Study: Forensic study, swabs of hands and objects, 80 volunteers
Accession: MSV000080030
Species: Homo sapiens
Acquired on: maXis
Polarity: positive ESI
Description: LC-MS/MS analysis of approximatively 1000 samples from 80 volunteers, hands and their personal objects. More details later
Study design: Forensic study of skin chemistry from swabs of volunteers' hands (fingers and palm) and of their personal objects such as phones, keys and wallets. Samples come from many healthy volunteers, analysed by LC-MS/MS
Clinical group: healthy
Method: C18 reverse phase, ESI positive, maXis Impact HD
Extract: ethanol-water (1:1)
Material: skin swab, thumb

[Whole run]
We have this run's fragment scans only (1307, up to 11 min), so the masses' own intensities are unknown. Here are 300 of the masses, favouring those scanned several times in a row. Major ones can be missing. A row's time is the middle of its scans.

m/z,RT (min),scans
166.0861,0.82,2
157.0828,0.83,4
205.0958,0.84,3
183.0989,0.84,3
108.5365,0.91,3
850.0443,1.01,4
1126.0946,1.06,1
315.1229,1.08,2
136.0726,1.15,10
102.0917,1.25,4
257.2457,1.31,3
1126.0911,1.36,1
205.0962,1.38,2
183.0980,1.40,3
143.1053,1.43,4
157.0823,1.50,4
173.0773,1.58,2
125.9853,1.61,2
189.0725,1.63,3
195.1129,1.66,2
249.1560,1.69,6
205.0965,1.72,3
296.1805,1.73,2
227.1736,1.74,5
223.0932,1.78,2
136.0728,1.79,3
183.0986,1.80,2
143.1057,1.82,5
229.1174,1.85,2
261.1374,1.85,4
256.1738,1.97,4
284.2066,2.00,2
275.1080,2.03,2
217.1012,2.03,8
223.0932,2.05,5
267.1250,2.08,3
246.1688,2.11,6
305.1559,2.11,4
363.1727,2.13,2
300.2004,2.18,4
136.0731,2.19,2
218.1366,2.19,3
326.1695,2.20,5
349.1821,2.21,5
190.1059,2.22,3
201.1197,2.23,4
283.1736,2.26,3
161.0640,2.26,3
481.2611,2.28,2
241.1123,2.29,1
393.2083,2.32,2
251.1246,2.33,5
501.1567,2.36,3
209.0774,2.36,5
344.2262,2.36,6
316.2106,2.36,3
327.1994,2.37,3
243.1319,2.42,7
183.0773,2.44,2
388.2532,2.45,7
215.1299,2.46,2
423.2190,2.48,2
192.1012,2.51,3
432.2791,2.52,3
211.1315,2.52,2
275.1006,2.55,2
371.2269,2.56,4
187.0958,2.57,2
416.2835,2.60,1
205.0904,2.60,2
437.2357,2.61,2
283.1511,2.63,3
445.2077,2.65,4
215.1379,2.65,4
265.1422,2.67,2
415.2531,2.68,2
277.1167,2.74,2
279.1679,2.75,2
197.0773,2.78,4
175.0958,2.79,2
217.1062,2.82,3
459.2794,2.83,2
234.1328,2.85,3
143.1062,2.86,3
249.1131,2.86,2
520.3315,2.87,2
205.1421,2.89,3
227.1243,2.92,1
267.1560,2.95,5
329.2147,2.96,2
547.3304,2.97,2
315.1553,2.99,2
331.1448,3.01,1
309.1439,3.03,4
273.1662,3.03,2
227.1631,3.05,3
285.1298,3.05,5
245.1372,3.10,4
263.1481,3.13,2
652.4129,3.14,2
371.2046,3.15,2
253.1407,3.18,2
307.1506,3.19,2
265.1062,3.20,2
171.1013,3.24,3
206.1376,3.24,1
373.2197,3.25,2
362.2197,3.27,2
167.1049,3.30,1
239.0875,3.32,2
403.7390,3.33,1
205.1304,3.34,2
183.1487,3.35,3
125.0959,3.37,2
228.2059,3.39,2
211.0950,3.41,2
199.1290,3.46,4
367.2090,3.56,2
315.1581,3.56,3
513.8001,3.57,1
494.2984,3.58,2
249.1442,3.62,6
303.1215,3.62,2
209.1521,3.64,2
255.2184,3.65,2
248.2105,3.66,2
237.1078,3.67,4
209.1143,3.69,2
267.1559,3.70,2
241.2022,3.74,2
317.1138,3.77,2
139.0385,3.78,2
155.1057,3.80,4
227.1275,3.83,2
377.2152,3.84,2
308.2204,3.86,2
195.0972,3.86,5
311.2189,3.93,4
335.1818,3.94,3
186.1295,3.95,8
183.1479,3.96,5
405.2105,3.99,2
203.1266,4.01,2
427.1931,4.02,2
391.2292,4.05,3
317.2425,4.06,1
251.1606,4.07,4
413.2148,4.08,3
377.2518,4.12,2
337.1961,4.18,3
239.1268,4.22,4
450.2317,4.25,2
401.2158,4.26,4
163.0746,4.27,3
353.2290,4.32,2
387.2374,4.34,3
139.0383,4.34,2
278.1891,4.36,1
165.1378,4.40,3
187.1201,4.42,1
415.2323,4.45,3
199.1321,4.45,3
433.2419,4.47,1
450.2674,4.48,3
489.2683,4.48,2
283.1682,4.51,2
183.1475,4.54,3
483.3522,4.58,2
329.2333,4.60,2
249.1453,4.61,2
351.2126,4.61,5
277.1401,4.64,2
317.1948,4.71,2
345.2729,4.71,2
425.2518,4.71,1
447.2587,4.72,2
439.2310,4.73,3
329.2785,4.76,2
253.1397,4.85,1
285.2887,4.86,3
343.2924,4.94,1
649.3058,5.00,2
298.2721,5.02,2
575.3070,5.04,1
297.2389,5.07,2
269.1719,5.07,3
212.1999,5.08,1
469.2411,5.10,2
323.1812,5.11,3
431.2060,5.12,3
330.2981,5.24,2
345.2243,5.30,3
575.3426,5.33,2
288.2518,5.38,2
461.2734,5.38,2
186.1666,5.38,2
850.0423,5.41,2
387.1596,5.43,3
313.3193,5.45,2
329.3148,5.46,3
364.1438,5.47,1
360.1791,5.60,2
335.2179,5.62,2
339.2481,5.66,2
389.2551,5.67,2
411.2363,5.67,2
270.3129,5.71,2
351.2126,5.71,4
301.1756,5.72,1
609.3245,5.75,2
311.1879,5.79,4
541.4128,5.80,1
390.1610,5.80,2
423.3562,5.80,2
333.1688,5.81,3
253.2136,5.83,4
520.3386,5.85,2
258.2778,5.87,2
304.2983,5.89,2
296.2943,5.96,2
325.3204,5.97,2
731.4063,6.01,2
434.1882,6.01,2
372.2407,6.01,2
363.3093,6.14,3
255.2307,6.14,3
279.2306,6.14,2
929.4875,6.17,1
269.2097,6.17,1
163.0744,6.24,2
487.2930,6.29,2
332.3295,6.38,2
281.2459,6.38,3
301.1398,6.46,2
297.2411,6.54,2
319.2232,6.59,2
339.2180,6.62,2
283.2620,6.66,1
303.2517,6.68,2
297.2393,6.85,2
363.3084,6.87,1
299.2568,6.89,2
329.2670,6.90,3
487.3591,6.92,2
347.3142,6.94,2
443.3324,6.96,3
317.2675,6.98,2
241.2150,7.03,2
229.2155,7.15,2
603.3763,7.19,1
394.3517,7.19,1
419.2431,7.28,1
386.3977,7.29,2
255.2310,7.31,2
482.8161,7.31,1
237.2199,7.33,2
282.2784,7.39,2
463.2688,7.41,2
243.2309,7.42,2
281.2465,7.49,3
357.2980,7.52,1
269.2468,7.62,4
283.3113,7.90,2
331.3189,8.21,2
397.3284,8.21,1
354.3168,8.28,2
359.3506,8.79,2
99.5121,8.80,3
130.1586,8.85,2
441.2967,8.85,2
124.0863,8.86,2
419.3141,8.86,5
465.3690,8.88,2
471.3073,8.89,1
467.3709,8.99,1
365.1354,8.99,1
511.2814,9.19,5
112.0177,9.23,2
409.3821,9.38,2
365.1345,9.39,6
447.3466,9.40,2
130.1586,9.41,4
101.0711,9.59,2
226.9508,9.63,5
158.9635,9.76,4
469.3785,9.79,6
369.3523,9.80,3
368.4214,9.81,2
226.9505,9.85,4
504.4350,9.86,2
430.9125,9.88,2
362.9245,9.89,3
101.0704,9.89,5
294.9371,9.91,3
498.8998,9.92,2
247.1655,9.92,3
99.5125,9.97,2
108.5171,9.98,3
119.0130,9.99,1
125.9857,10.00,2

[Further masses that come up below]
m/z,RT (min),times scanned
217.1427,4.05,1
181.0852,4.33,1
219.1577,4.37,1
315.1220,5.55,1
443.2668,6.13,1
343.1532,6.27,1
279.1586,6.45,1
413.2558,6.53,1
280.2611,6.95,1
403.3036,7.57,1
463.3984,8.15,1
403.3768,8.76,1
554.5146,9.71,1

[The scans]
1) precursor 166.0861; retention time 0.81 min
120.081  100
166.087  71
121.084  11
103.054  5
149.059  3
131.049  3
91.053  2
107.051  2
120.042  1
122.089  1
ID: Neutral formula C9H11NO2 ([M+H]+); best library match Phenylalanine, SMILES NC(Cc1ccccc1)C(=O)O.
Peak formulas, by exact mass: 166.087 C9H12NO2+ precursor | 149.059 C9H9O2+ (NH3 lost) | 131.049 C9H7O+ (H2O + NH3 lost) | 120.081 C8H10N+ (CH2O2 lost) | 103.054 C8H7+ (CH5NO2 lost)

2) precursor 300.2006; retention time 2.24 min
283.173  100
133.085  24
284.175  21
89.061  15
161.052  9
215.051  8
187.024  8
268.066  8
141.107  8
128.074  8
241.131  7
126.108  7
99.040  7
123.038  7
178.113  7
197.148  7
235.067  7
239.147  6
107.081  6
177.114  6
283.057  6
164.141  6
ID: Likely Hexaethylene glycol, OCCOCCOCCOCCOCCOCCO (C12H26O7, [M+NH4]+). This scan alone may not settle the call.
Structure candidates for C12H26O7 [M+NH4]+, most likely first: Hexaethylene glycol, OCCOCCOCCOCCOCCOCCO (88%) | other (12%)
Peak formulas, by exact mass: 283.173 C12H27O7+ (NH3 lost) | 239.147 C10H23O6+ (C2H7NO lost) | 133.085 C6H13O3+

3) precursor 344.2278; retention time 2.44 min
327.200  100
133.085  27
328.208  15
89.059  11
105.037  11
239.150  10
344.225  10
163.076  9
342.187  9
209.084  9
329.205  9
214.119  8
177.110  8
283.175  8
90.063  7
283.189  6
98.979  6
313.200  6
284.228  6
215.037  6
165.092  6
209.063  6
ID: Likely heptaethylene glycol, OCCOCCOCCOCCOCCOCCOCCO (C14H30O8, [M+NH4]+). This scan alone may not settle the call.
Structure candidates for C14H30O8 [M+NH4]+, most likely first: heptaethylene glycol, OCCOCCOCCOCCOCCOCCOCCO (84%) | other (16%)
Peak formulas, by exact mass: 344.225 C14H34NO8+ precursor | 327.200 C14H31O8+ (NH3 lost) | 283.175 C12H27O7+ (C2H7NO lost) | 239.150 C13H21NO3+• | 133.085 C6H13O3+ | 89.059 C4H9O2+

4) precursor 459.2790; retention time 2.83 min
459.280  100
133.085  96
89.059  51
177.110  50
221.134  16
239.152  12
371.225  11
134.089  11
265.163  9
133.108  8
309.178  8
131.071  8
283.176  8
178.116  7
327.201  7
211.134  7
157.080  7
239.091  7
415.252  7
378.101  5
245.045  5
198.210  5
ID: Likely decaethylene glycol, OCCOCCOCCOCCOCCOCCOCCOCCOCCOCCO (C20H42O11, [M+H]+). This scan alone may not settle the call.
Structure candidates for C20H42O11 [M+H]+, most likely first: decaethylene glycol, OCCOCCOCCOCCOCCOCCOCCOCCOCCOCCO (77%) | COC(COCCOCCOCCOCCOCCOCCOCCOCCO)OC (3%) | other (20%)
Peak formulas, by exact mass: 459.280 C20H43O11+ precursor | 415.252 C18H39O10+ (C2H4O lost) | 371.225 C16H35O9+ (C4H8O2 lost) | 327.201 C14H31O8+ (C6H12O3 lost) | 283.176 C12H27O7+ (C8H16O4 lost) | 265.163 C12H25O6+ (C8H18O5 lost) | 239.091 C12H15O5+ | 133.085 C6H13O3+ | 89.059 C4H9O2+

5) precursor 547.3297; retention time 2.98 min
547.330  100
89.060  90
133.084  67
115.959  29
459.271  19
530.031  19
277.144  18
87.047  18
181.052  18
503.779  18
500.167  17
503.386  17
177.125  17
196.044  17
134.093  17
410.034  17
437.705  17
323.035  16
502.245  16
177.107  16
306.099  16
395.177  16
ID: Likely dodecaethylene glycol, OCCOCCOCCOCCOCCOCCOCCOCCOCCOCCOCCOCCO (C24H50O13, [M+H]+). Much of the strong signal is not assigned to this ion.

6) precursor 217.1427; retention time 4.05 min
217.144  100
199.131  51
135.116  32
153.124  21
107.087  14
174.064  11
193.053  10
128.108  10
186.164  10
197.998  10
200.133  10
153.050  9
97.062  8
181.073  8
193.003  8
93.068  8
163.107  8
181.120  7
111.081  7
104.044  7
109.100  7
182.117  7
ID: [M+H]+ of C11H20O4; best candidate, uncertain: Undecanedioic acid, O=C(O)CCCCCCCCCC(=O)O.

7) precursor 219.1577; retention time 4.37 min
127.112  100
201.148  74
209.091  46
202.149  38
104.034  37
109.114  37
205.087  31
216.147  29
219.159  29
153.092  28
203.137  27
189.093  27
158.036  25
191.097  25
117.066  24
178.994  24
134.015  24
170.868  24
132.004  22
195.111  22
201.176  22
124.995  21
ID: A weak lead: MG 8:0, C11H22O4, [M+H]+. Much of the strong signal is not assigned to this ion.

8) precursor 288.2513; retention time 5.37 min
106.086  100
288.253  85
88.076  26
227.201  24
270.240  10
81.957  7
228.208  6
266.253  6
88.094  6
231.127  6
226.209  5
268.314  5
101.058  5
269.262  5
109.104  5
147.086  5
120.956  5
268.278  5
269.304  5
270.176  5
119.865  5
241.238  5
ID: [M+H]+ of C16H33NO3; a weak lead is Lauryl diethanolamide, CCCCCCCCCCCC(=O)N(CCO)CCO or something close to it.
Peak formulas, by exact mass: 288.253 C16H34NO3+ precursor | 227.201 C14H27O2+ (C2H7NO lost) | 106.086 C4H12NO2+ (C12H22O lost) | 101.058 C5H9O2+ (C11H25NO lost) | 88.076 C4H10NO+

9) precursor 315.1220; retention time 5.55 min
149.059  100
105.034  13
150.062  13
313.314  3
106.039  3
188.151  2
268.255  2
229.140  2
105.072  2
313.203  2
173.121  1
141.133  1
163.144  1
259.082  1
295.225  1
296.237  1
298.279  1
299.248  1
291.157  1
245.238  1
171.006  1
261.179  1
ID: [M+H]+ of C18H18O5; a weak lead is Diethylene glycol dibenzoate, O=C(OCCOCCOC(=O)c1ccccc1)c1ccccc1 or something close to it. This scan alone may not settle the call.
Structure candidates for C18H18O5 [M+H]+, most likely first: Diethylene glycol dibenzoate, O=C(OCCOCCOC(=O)c1ccccc1)c1ccccc1 (39%) | other (61%)
Peak formulas, by exact mass: 149.059 C9H9O2+ (C9H10O3 lost) | 105.034 C7H5O+

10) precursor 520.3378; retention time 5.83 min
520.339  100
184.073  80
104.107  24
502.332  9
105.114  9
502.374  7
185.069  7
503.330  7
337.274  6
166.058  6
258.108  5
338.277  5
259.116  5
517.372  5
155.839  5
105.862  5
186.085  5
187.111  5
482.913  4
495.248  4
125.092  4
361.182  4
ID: Lipid: LPC 18:2 (C26H50NO7P, [M+H]+).
Peak formulas, by exact mass: 520.339 C26H51NO7P+ precursor | 337.274 C21H37O3+ (C5H14NO4P lost) | 258.108 C8H21NO6P+ | 187.111 C13H15O+ | 184.073 C5H15NO4P+ | 104.107 C5H14NO+

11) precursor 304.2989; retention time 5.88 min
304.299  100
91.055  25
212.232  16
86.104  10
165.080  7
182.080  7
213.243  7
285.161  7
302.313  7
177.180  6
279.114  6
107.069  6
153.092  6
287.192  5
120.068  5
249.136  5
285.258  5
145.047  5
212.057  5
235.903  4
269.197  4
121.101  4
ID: [M]+ of C21H38N; a weak lead is Benzododecinium, CCCCCCCCCCCC[N+](C)(C)Cc1ccccc1 or something close to it.

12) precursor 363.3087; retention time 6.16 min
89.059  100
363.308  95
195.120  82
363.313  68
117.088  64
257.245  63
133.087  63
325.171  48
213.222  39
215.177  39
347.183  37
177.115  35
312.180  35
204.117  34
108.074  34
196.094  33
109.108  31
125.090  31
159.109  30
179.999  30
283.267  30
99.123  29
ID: [M+H]+ of C20H42O5; a weak lead is 3,6,9,12-Tetraoxatetracosan-1-ol, CCCCCCCCCCCCOCCOCCOCCOCCO or something close to it. Much of the strong signal is not assigned to this ion.

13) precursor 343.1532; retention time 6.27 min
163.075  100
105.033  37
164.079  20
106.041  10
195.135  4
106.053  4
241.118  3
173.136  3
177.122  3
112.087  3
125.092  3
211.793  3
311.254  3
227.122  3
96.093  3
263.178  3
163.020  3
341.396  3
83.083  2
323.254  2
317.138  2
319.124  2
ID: [M+H]+ of C20H22O5; best candidate, uncertain: Di(propylene glycol) dibenzoate, CC(COCC(C)OC(=O)c1ccccc1)OC(=O)c1ccccc1. This scan alone may not settle the call.
Structure candidates for C20H22O5 [M+H]+, most likely first: Di(propylene glycol) dibenzoate, CC(COCC(C)OC(=O)c1ccccc1)OC(=O)c1ccccc1 (50%) | 2-(2-benzoyloxypropoxy)propyl benzoate, CC(COC(=O)c1ccccc1)OCC(C)OC(=O)c1ccccc1 (7%) | 3-(3-benzoyloxypropoxy)propyl benzoate, O=C(OCCCOCCCOC(=O)c1ccccc1)c1ccccc1 (6%) | other (37%)
Peak formulas, by exact mass: 163.075 C10H11O2+ (C10H12O3 lost) | 105.033 C7H5O+

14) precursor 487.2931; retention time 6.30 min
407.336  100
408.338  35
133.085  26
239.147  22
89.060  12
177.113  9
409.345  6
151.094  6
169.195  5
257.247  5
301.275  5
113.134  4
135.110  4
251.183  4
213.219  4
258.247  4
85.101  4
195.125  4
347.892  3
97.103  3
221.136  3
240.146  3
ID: Likely C12-alkyl-5-ethoxy-sulfate, CCCCCCCCCCCCOCCOCCOCCOCCOCCOS(=O)(=O)O or a close isomer (C22H46O9S, [M+H]+).
Peak formulas, by exact mass: 407.336 C22H47O6+ (SO3 lost) | 257.247 C16H33O2+ | 177.113 C8H17O4+ | 169.195 C12H25+ | 133.085 C6H13O3+ | 89.060 C4H9O2+

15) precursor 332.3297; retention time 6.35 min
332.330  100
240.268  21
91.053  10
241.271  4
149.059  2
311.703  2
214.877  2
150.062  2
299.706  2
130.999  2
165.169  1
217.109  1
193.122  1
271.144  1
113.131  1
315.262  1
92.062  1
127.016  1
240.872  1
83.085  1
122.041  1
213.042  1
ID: [M]+ of C23H42N; a weak lead is Benzyl-dimethyl-tetradecylammonium, CCCCCCCCCCCCCC[N+](C)(C)Cc1ccccc1 or something close to it.
Peak formulas, by exact mass: 332.330 C23H42N+ precursor | 240.268 C16H34N+ (C7H8 lost) | 113.131 C8H17+ | 91.053 C7H7+ | 83.085 C6H11+

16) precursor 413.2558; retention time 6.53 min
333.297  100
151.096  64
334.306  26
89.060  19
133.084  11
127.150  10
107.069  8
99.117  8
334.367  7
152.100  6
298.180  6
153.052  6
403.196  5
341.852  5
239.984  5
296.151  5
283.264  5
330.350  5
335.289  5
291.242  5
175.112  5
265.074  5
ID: [M+H]+ of C19H40O7S; a weak lead is 2-[2-(2-tridecoxyethoxy)ethoxy]ethyl hydrogen sulfate, CCCCCCCCCCCCCOCCOCCOCCOS(=O)(=O)O or something close to it. This scan alone may not settle the call.
Peak formulas, by exact mass: 333.297 C19H41O4+ (SO3 lost) | 283.264 C18H35O2+ | 175.112 C12H15O+ | 151.096 C6H15O4+ | 107.069 C4H11O3+ | 99.117 C7H15+ | 89.060 C4H9O2+

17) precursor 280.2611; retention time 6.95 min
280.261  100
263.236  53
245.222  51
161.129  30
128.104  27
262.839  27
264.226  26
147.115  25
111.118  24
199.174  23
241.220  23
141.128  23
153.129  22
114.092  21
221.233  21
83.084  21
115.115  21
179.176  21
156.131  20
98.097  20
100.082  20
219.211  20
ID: A weak lead: FA 18:2 amide, C18H33NO, [M+H]+. Much of the strong signal is not assigned to this ion.

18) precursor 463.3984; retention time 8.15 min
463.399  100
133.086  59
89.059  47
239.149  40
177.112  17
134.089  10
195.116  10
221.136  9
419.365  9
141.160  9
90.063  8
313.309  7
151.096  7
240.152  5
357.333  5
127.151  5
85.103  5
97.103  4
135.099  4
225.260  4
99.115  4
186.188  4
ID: [M+H]+ of C26H54O6; a weak lead is 2-[2-[2-[2-(2-hexadecoxyethoxy)ethoxy]ethoxy]ethoxy]ethanol, CCCCCCCCCCCCCCCCOCCOCCOCCOCCOCCO or something close to it.
Structure candidates for C26H54O6 [M+H]+, most likely first: 2-[2-[2-[2-(2-hexadecoxyethoxy)ethoxy]ethoxy]ethoxy]ethanol, CCCCCCCCCCCCCCCCOCCOCCOCCOCCOCCO (42%) | other (58%)
Peak formulas, by exact mass: 463.399 C26H55O6+ precursor | 357.333 C22H45O3+ (C4H10O3 lost) | 313.309 C20H41O2+ (C6H14O4 lost) | 239.149 C10H23O6+ | 151.096 C6H15O4+

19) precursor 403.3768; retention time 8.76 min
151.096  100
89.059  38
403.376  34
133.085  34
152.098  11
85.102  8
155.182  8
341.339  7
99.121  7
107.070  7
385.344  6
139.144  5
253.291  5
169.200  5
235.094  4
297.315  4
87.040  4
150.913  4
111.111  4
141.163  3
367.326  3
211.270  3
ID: [M+H]+ of C24H50O4; a weak lead is 2-[2-(2-octadecoxyethoxy)ethoxy]ethanol, CCCCCCCCCCCCCCCCCCOCCOCCOCCO or something close to it. Likely class: Organooxygen compounds.
Peak formulas, by exact mass: 403.376 C24H51O4+ precursor | 341.339 C22H45O2+ (C2H6O2 lost) | 297.315 C20H41O+ (C4H10O3 lost) | 151.096 C6H15O4+ | 107.070 C4H11O3+ | 85.102 C6H13+

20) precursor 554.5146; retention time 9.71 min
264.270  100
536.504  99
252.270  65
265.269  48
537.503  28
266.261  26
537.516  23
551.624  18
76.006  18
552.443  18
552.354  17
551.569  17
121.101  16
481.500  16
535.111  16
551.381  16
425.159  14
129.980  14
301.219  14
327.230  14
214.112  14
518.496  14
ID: Likely the lipid Cer 34:1;O3 (C34H67NO4, [M+H]+).

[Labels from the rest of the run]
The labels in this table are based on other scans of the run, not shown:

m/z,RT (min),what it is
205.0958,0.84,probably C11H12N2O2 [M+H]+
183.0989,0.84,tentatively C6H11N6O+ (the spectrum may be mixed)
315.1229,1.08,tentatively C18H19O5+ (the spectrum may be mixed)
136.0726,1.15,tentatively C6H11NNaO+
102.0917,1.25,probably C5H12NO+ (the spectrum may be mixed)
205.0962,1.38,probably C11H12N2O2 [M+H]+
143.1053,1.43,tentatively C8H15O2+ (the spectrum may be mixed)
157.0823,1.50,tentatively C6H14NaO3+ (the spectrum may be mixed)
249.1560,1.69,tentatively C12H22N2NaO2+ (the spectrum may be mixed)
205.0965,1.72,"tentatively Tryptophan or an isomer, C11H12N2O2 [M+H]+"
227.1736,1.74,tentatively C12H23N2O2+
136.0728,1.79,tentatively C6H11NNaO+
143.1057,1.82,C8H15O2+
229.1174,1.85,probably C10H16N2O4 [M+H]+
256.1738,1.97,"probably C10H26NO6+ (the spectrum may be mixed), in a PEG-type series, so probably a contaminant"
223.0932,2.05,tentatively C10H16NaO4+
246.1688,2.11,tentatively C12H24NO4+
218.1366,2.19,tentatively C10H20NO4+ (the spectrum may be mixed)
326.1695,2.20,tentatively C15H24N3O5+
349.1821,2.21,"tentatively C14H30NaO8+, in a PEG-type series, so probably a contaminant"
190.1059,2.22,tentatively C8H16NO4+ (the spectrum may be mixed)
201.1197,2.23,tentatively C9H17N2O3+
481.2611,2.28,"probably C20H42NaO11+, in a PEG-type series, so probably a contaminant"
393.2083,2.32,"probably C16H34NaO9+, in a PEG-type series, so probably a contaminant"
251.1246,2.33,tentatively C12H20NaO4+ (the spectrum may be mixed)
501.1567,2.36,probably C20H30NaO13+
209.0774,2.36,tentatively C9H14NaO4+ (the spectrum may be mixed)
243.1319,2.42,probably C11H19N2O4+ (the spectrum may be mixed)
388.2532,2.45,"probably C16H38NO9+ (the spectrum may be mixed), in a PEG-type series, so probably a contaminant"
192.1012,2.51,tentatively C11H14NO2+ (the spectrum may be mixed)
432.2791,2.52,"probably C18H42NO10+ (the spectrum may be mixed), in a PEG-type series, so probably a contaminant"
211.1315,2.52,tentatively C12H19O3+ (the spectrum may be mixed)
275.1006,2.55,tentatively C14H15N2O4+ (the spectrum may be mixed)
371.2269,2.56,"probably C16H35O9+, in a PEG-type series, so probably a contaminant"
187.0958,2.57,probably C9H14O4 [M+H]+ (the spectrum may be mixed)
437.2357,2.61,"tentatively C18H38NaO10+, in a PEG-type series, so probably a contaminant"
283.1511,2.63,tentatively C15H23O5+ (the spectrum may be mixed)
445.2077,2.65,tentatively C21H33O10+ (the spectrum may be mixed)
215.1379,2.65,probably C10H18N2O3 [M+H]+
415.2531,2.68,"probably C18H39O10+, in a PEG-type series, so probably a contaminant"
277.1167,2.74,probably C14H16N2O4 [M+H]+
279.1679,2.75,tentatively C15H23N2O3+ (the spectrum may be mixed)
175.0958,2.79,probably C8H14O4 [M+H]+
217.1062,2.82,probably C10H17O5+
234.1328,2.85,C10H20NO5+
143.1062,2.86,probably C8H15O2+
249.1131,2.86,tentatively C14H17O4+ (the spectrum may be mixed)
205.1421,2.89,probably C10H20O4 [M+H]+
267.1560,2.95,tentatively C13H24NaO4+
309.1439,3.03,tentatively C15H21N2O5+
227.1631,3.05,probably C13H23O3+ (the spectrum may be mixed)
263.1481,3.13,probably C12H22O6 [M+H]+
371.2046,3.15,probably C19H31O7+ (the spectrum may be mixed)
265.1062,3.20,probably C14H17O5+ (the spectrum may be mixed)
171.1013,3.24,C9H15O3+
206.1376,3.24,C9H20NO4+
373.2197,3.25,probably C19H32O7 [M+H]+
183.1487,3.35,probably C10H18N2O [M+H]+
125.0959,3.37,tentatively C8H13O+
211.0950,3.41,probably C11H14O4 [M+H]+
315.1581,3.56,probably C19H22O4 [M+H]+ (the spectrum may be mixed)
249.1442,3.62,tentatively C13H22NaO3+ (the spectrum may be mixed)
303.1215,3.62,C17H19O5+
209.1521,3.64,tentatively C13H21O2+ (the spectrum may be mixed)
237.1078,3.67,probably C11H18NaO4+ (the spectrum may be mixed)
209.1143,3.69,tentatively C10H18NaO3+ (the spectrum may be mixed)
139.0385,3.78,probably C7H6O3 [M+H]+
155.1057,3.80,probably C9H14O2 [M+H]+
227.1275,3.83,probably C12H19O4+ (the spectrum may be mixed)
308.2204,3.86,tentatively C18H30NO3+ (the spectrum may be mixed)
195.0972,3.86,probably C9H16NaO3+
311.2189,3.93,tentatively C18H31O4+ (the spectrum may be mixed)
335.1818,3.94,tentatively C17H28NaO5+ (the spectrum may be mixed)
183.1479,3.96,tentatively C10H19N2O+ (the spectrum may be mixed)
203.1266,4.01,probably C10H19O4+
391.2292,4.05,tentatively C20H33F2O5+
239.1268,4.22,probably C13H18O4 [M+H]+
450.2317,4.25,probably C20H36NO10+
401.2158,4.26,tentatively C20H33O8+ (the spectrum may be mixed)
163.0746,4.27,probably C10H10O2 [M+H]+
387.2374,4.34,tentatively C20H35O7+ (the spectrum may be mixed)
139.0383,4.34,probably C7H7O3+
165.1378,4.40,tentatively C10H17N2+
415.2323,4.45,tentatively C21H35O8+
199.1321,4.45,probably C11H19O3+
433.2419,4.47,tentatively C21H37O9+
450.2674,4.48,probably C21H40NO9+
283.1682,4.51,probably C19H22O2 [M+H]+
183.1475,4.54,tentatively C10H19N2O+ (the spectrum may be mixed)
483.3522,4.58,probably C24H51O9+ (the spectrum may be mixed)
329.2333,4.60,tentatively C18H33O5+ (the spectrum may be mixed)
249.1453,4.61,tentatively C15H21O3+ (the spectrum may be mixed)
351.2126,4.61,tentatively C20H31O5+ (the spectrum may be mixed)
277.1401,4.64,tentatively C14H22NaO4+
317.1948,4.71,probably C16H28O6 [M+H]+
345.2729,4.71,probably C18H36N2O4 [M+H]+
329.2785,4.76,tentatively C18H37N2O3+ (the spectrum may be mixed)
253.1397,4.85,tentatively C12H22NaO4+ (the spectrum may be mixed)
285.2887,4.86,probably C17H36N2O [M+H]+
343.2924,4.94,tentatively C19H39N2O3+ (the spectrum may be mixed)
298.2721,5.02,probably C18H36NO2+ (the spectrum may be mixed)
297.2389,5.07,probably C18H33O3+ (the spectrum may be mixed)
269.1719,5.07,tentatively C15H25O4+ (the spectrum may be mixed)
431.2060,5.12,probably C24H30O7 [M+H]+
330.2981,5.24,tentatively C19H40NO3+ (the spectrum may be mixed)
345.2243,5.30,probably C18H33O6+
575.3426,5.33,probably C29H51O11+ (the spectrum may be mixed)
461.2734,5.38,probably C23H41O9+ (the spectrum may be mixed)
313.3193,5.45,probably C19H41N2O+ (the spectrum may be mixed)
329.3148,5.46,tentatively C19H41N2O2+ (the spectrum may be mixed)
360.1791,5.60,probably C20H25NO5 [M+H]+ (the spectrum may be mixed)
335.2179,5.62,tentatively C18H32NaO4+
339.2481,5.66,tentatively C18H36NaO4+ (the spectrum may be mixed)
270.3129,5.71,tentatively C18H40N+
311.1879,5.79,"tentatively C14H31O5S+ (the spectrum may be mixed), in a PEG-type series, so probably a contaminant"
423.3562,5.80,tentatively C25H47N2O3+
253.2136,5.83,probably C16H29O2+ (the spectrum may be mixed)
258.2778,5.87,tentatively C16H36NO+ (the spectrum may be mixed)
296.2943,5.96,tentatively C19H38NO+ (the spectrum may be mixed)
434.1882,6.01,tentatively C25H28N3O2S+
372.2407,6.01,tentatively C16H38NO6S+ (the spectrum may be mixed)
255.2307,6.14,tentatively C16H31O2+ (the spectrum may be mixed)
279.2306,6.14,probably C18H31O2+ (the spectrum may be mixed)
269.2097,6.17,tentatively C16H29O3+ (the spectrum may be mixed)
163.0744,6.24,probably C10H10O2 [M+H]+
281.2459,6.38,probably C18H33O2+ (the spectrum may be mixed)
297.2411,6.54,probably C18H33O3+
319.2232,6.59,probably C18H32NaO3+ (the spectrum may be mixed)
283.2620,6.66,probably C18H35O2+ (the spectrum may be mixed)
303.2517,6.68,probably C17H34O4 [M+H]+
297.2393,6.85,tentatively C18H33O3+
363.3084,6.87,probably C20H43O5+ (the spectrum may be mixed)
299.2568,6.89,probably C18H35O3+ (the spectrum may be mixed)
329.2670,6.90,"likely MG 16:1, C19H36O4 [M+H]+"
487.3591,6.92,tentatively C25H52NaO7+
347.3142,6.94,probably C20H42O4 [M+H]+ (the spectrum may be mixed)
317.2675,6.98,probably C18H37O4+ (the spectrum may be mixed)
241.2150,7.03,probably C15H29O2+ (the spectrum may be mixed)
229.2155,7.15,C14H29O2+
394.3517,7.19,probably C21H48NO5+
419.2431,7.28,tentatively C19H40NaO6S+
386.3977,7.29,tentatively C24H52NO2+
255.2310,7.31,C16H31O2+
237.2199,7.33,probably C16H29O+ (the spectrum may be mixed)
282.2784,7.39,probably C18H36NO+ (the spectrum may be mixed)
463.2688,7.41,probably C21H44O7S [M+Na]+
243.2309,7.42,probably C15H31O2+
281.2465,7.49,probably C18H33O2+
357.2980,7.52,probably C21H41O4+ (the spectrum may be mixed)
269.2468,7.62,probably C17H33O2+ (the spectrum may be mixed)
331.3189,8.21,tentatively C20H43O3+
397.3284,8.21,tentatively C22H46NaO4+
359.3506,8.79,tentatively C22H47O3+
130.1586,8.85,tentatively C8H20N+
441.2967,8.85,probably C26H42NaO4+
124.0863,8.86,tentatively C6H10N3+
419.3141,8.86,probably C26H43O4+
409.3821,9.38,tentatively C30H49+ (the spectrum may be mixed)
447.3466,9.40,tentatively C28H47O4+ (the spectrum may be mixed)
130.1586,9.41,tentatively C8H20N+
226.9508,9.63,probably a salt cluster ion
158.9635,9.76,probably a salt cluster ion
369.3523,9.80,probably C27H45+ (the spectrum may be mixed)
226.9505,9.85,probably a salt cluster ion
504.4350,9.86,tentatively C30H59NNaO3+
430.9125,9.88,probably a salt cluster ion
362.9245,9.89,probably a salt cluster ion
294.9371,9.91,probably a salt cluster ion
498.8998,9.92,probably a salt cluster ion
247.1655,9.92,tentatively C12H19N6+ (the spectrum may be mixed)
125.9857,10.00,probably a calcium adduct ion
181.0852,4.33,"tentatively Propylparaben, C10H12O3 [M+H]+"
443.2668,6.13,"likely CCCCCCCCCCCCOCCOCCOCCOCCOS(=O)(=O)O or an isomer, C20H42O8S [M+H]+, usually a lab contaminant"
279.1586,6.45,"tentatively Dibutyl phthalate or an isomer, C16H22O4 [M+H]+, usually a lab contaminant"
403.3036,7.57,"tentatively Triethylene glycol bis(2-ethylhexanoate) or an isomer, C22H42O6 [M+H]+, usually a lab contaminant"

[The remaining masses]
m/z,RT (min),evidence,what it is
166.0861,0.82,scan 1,"putatively Phenylalanine, C9H11NO2 [M+H]+"
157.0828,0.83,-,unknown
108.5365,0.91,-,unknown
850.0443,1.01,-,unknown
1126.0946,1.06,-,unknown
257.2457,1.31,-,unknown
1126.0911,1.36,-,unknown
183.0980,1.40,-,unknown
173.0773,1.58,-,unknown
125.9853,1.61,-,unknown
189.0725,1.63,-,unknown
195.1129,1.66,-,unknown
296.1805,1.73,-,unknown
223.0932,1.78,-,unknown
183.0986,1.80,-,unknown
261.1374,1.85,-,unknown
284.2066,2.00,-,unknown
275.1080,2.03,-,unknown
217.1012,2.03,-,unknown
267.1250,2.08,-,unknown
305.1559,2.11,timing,"probably [M+Na]+ of the molecule that gives 300.2004 (likely Hexaethylene glycol), usually a lab contaminant"
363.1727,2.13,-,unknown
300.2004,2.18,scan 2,"likely Hexaethylene glycol, C12H26O7 [M+NH4]+, usually a lab contaminant"
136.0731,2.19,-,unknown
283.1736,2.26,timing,"probably [M+H]+ of the molecule that gives 300.2004 (likely Hexaethylene glycol), usually a lab contaminant"
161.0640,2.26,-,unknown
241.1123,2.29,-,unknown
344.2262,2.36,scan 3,"likely heptaethylene glycol, C14H30O8 [M+NH4]+, usually a lab contaminant"
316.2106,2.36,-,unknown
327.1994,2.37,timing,"probably [M+H]+ of the molecule that gives 344.2262 (likely heptaethylene glycol), usually a lab contaminant"
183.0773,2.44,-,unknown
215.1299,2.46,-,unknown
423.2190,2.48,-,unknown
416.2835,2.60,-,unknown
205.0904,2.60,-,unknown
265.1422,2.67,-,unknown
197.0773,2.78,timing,probably [M+Na]+ of the molecule that gives 175.0958 (C8H14O4)
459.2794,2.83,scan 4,"likely decaethylene glycol, C20H42O11 [M+H]+, usually a lab contaminant"
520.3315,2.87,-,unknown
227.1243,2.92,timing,probably [M+Na]+ of the molecule that gives 205.1421 (C10H20O4)
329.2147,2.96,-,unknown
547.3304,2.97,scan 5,"likely dodecaethylene glycol, C24H50O13 [M+H]+ (the spectrum may be mixed), usually a lab contaminant"
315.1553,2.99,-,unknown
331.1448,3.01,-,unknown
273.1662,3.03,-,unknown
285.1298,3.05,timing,probably [M+Na]+ of the molecule that gives 263.1481 (C12H22O6)
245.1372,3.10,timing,probably [M+H-H2O]+ of the molecule that gives 263.1481 (C12H22O6)
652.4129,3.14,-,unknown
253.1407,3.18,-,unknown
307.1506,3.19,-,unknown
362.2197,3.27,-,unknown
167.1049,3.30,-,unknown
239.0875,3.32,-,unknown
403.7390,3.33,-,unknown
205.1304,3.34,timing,probably [M+Na]+ of the molecule that gives 183.1487 (C10H18N2O)
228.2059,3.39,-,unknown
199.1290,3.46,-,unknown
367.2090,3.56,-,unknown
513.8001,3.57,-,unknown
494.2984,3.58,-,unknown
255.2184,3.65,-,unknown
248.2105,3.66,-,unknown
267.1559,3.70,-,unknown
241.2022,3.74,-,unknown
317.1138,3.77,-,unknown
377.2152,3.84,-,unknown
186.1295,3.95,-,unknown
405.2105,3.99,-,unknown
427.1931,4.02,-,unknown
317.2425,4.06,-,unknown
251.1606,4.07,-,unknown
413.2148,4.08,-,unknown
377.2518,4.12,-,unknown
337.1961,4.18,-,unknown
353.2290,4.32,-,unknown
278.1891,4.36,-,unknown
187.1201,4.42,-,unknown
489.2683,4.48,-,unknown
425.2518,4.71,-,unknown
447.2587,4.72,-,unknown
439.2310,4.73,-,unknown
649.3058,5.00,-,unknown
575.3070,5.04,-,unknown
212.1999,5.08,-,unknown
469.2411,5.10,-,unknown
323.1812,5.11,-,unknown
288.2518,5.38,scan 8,"tentatively Lauryl diethanolamide or an isomer, C16H33NO3 [M+H]+, usually a lab contaminant"
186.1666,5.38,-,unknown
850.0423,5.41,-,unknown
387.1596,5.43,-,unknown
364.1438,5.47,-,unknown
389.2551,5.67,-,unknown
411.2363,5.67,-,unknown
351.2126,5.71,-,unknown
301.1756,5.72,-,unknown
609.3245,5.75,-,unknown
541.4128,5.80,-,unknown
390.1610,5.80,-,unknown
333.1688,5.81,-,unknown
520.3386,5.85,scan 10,"LPC 18:2, C26H50NO7P [M+H]+"
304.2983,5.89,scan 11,"tentatively Benzododecinium or an isomer, C21H38N [M]+, usually a lab contaminant"
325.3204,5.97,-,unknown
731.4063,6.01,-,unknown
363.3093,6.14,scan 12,"tentatively 3,6,9,12-Tetraoxatetracosan-1-ol or an isomer, C20H42O5 [M+H]+ (the spectrum may be mixed), usually a lab contaminant"
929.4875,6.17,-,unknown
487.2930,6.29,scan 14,"likely C12-alkyl-5-ethoxy-sulfate or an isomer, C22H46O9S [M+H]+, usually a lab contaminant"
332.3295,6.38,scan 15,"tentatively Benzyl-dimethyl-tetradecylammonium or an isomer, C23H42N [M]+, usually a lab contaminant"
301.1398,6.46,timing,"probably [M+Na]+ of the molecule that gives 279.1586 (tentatively Dibutyl phthalate or an isomer), usually a lab contaminant"
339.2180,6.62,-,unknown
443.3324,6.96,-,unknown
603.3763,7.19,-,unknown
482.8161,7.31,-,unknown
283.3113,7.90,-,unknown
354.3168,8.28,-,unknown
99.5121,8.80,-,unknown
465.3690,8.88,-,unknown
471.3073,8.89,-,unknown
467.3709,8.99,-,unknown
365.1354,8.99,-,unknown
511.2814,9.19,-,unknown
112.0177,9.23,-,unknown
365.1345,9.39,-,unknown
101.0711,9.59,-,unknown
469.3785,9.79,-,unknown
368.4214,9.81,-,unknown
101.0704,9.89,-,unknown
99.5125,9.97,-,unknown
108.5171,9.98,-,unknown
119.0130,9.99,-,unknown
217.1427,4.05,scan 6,"tentatively Undecanedioic acid, C11H20O4 [M+H]+"
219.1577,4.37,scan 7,"tentatively MG 8:0, C11H22O4 [M+H]+ (the spectrum may be mixed)"
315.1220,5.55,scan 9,"tentatively Diethylene glycol dibenzoate or an isomer, C18H18O5 [M+H]+, usually a lab contaminant"
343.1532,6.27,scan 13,"tentatively Di(propylene glycol) dibenzoate, C20H22O5 [M+H]+, usually a lab contaminant"
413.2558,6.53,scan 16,"tentatively 2-[2-(2-tridecoxyethoxy)ethoxy]ethyl hydrogen sulfate or an isomer, C19H40O7S [M+H]+, usually a lab contaminant"
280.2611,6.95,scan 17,"tentatively FA 18:2 amide, C18H33NO [M+H]+ (the spectrum may be mixed)"
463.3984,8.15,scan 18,"tentatively 2-[2-[2-[2-(2-hexadecoxyethoxy)ethoxy]ethoxy]ethoxy]ethanol or an isomer, C26H54O6 [M+H]+, usually a lab contaminant"
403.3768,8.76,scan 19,"tentatively 2-[2-(2-octadecoxyethoxy)ethoxy]ethanol or an isomer, C24H50O4 [M+H]+, usually a lab contaminant"
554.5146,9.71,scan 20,"likely Cer 34:1;O3, C34H67NO4 [M+H]+"

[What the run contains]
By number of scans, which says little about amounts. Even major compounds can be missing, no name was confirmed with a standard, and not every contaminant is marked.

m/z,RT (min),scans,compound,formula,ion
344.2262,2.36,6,"likely heptaethylene glycol, usually a lab contaminant",C14H30O8,[M+NH4]+
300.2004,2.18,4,"likely Hexaethylene glycol, usually a lab contaminant",C12H26O7,[M+NH4]+
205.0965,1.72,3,tentatively Tryptophan or an isomer,C11H12N2O2,[M+H]+
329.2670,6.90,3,likely MG 16:1,C19H36O4,[M+H]+
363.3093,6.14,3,"tentatively 3,6,9,12-Tetraoxatetracosan-1-ol or an isomer (the spectrum may be mixed), usually a lab contaminant",C20H42O5,[M+H]+
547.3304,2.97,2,"likely dodecaethylene glycol (the spectrum may be mixed), usually a lab contaminant",C24H50O13,[M+H]+
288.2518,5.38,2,"tentatively Lauryl diethanolamide or an isomer, usually a lab contaminant",C16H33NO3,[M+H]+
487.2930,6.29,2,"likely C12-alkyl-5-ethoxy-sulfate or an isomer, usually a lab contaminant",C22H46O9S,[M+H]+
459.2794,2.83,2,"likely decaethylene glycol, usually a lab contaminant",C20H42O11,[M+H]+
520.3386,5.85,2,LPC 18:2,C26H50NO7P,[M+H]+
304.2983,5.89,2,"tentatively Benzododecinium or an isomer, usually a lab contaminant",C21H38N,[M]+
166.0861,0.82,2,putatively Phenylalanine,C9H11NO2,[M+H]+
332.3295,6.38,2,"tentatively Benzyl-dimethyl-tetradecylammonium or an isomer, usually a lab contaminant",C23H42N,[M]+
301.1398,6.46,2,"tentatively Dibutyl phthalate or an isomer, usually a lab contaminant",C16H22O4,probably [M+Na]+
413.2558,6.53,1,"tentatively 2-[2-(2-tridecoxyethoxy)ethoxy]ethyl hydrogen sulfate or an isomer, usually a lab contaminant",C19H40O7S,[M+H]+
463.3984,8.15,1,"tentatively 2-[2-[2-[2-(2-hexadecoxyethoxy)ethoxy]ethoxy]ethoxy]ethanol or an isomer, usually a lab contaminant",C26H54O6,[M+H]+
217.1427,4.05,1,tentatively Undecanedioic acid,C11H20O4,[M+H]+
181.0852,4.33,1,tentatively Propylparaben,C10H12O3,[M+H]+
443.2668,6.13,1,"likely CCCCCCCCCCCCOCCOCCOCCOCCOS(=O)(=O)O or an isomer, usually a lab contaminant",C20H42O8S,[M+H]+
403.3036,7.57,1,"tentatively Triethylene glycol bis(2-ethylhexanoate) or an isomer, usually a lab contaminant",C22H42O6,[M+H]+
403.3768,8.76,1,"tentatively 2-[2-(2-octadecoxyethoxy)ethoxy]ethanol or an isomer, usually a lab contaminant",C24H50O4,[M+H]+
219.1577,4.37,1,tentatively MG 8:0 (the spectrum may be mixed),C11H22O4,[M+H]+
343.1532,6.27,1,"tentatively Di(propylene glycol) dibenzoate, usually a lab contaminant",C20H22O5,[M+H]+
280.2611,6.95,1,tentatively FA 18:2 amide (the spectrum may be mixed),C18H33NO,[M+H]+
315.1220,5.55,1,"tentatively Diethylene glycol dibenzoate or an isomer, usually a lab contaminant",C18H18O5,[M+H]+
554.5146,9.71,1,likely Cer 34:1;O3,C34H67NO4,[M+H]+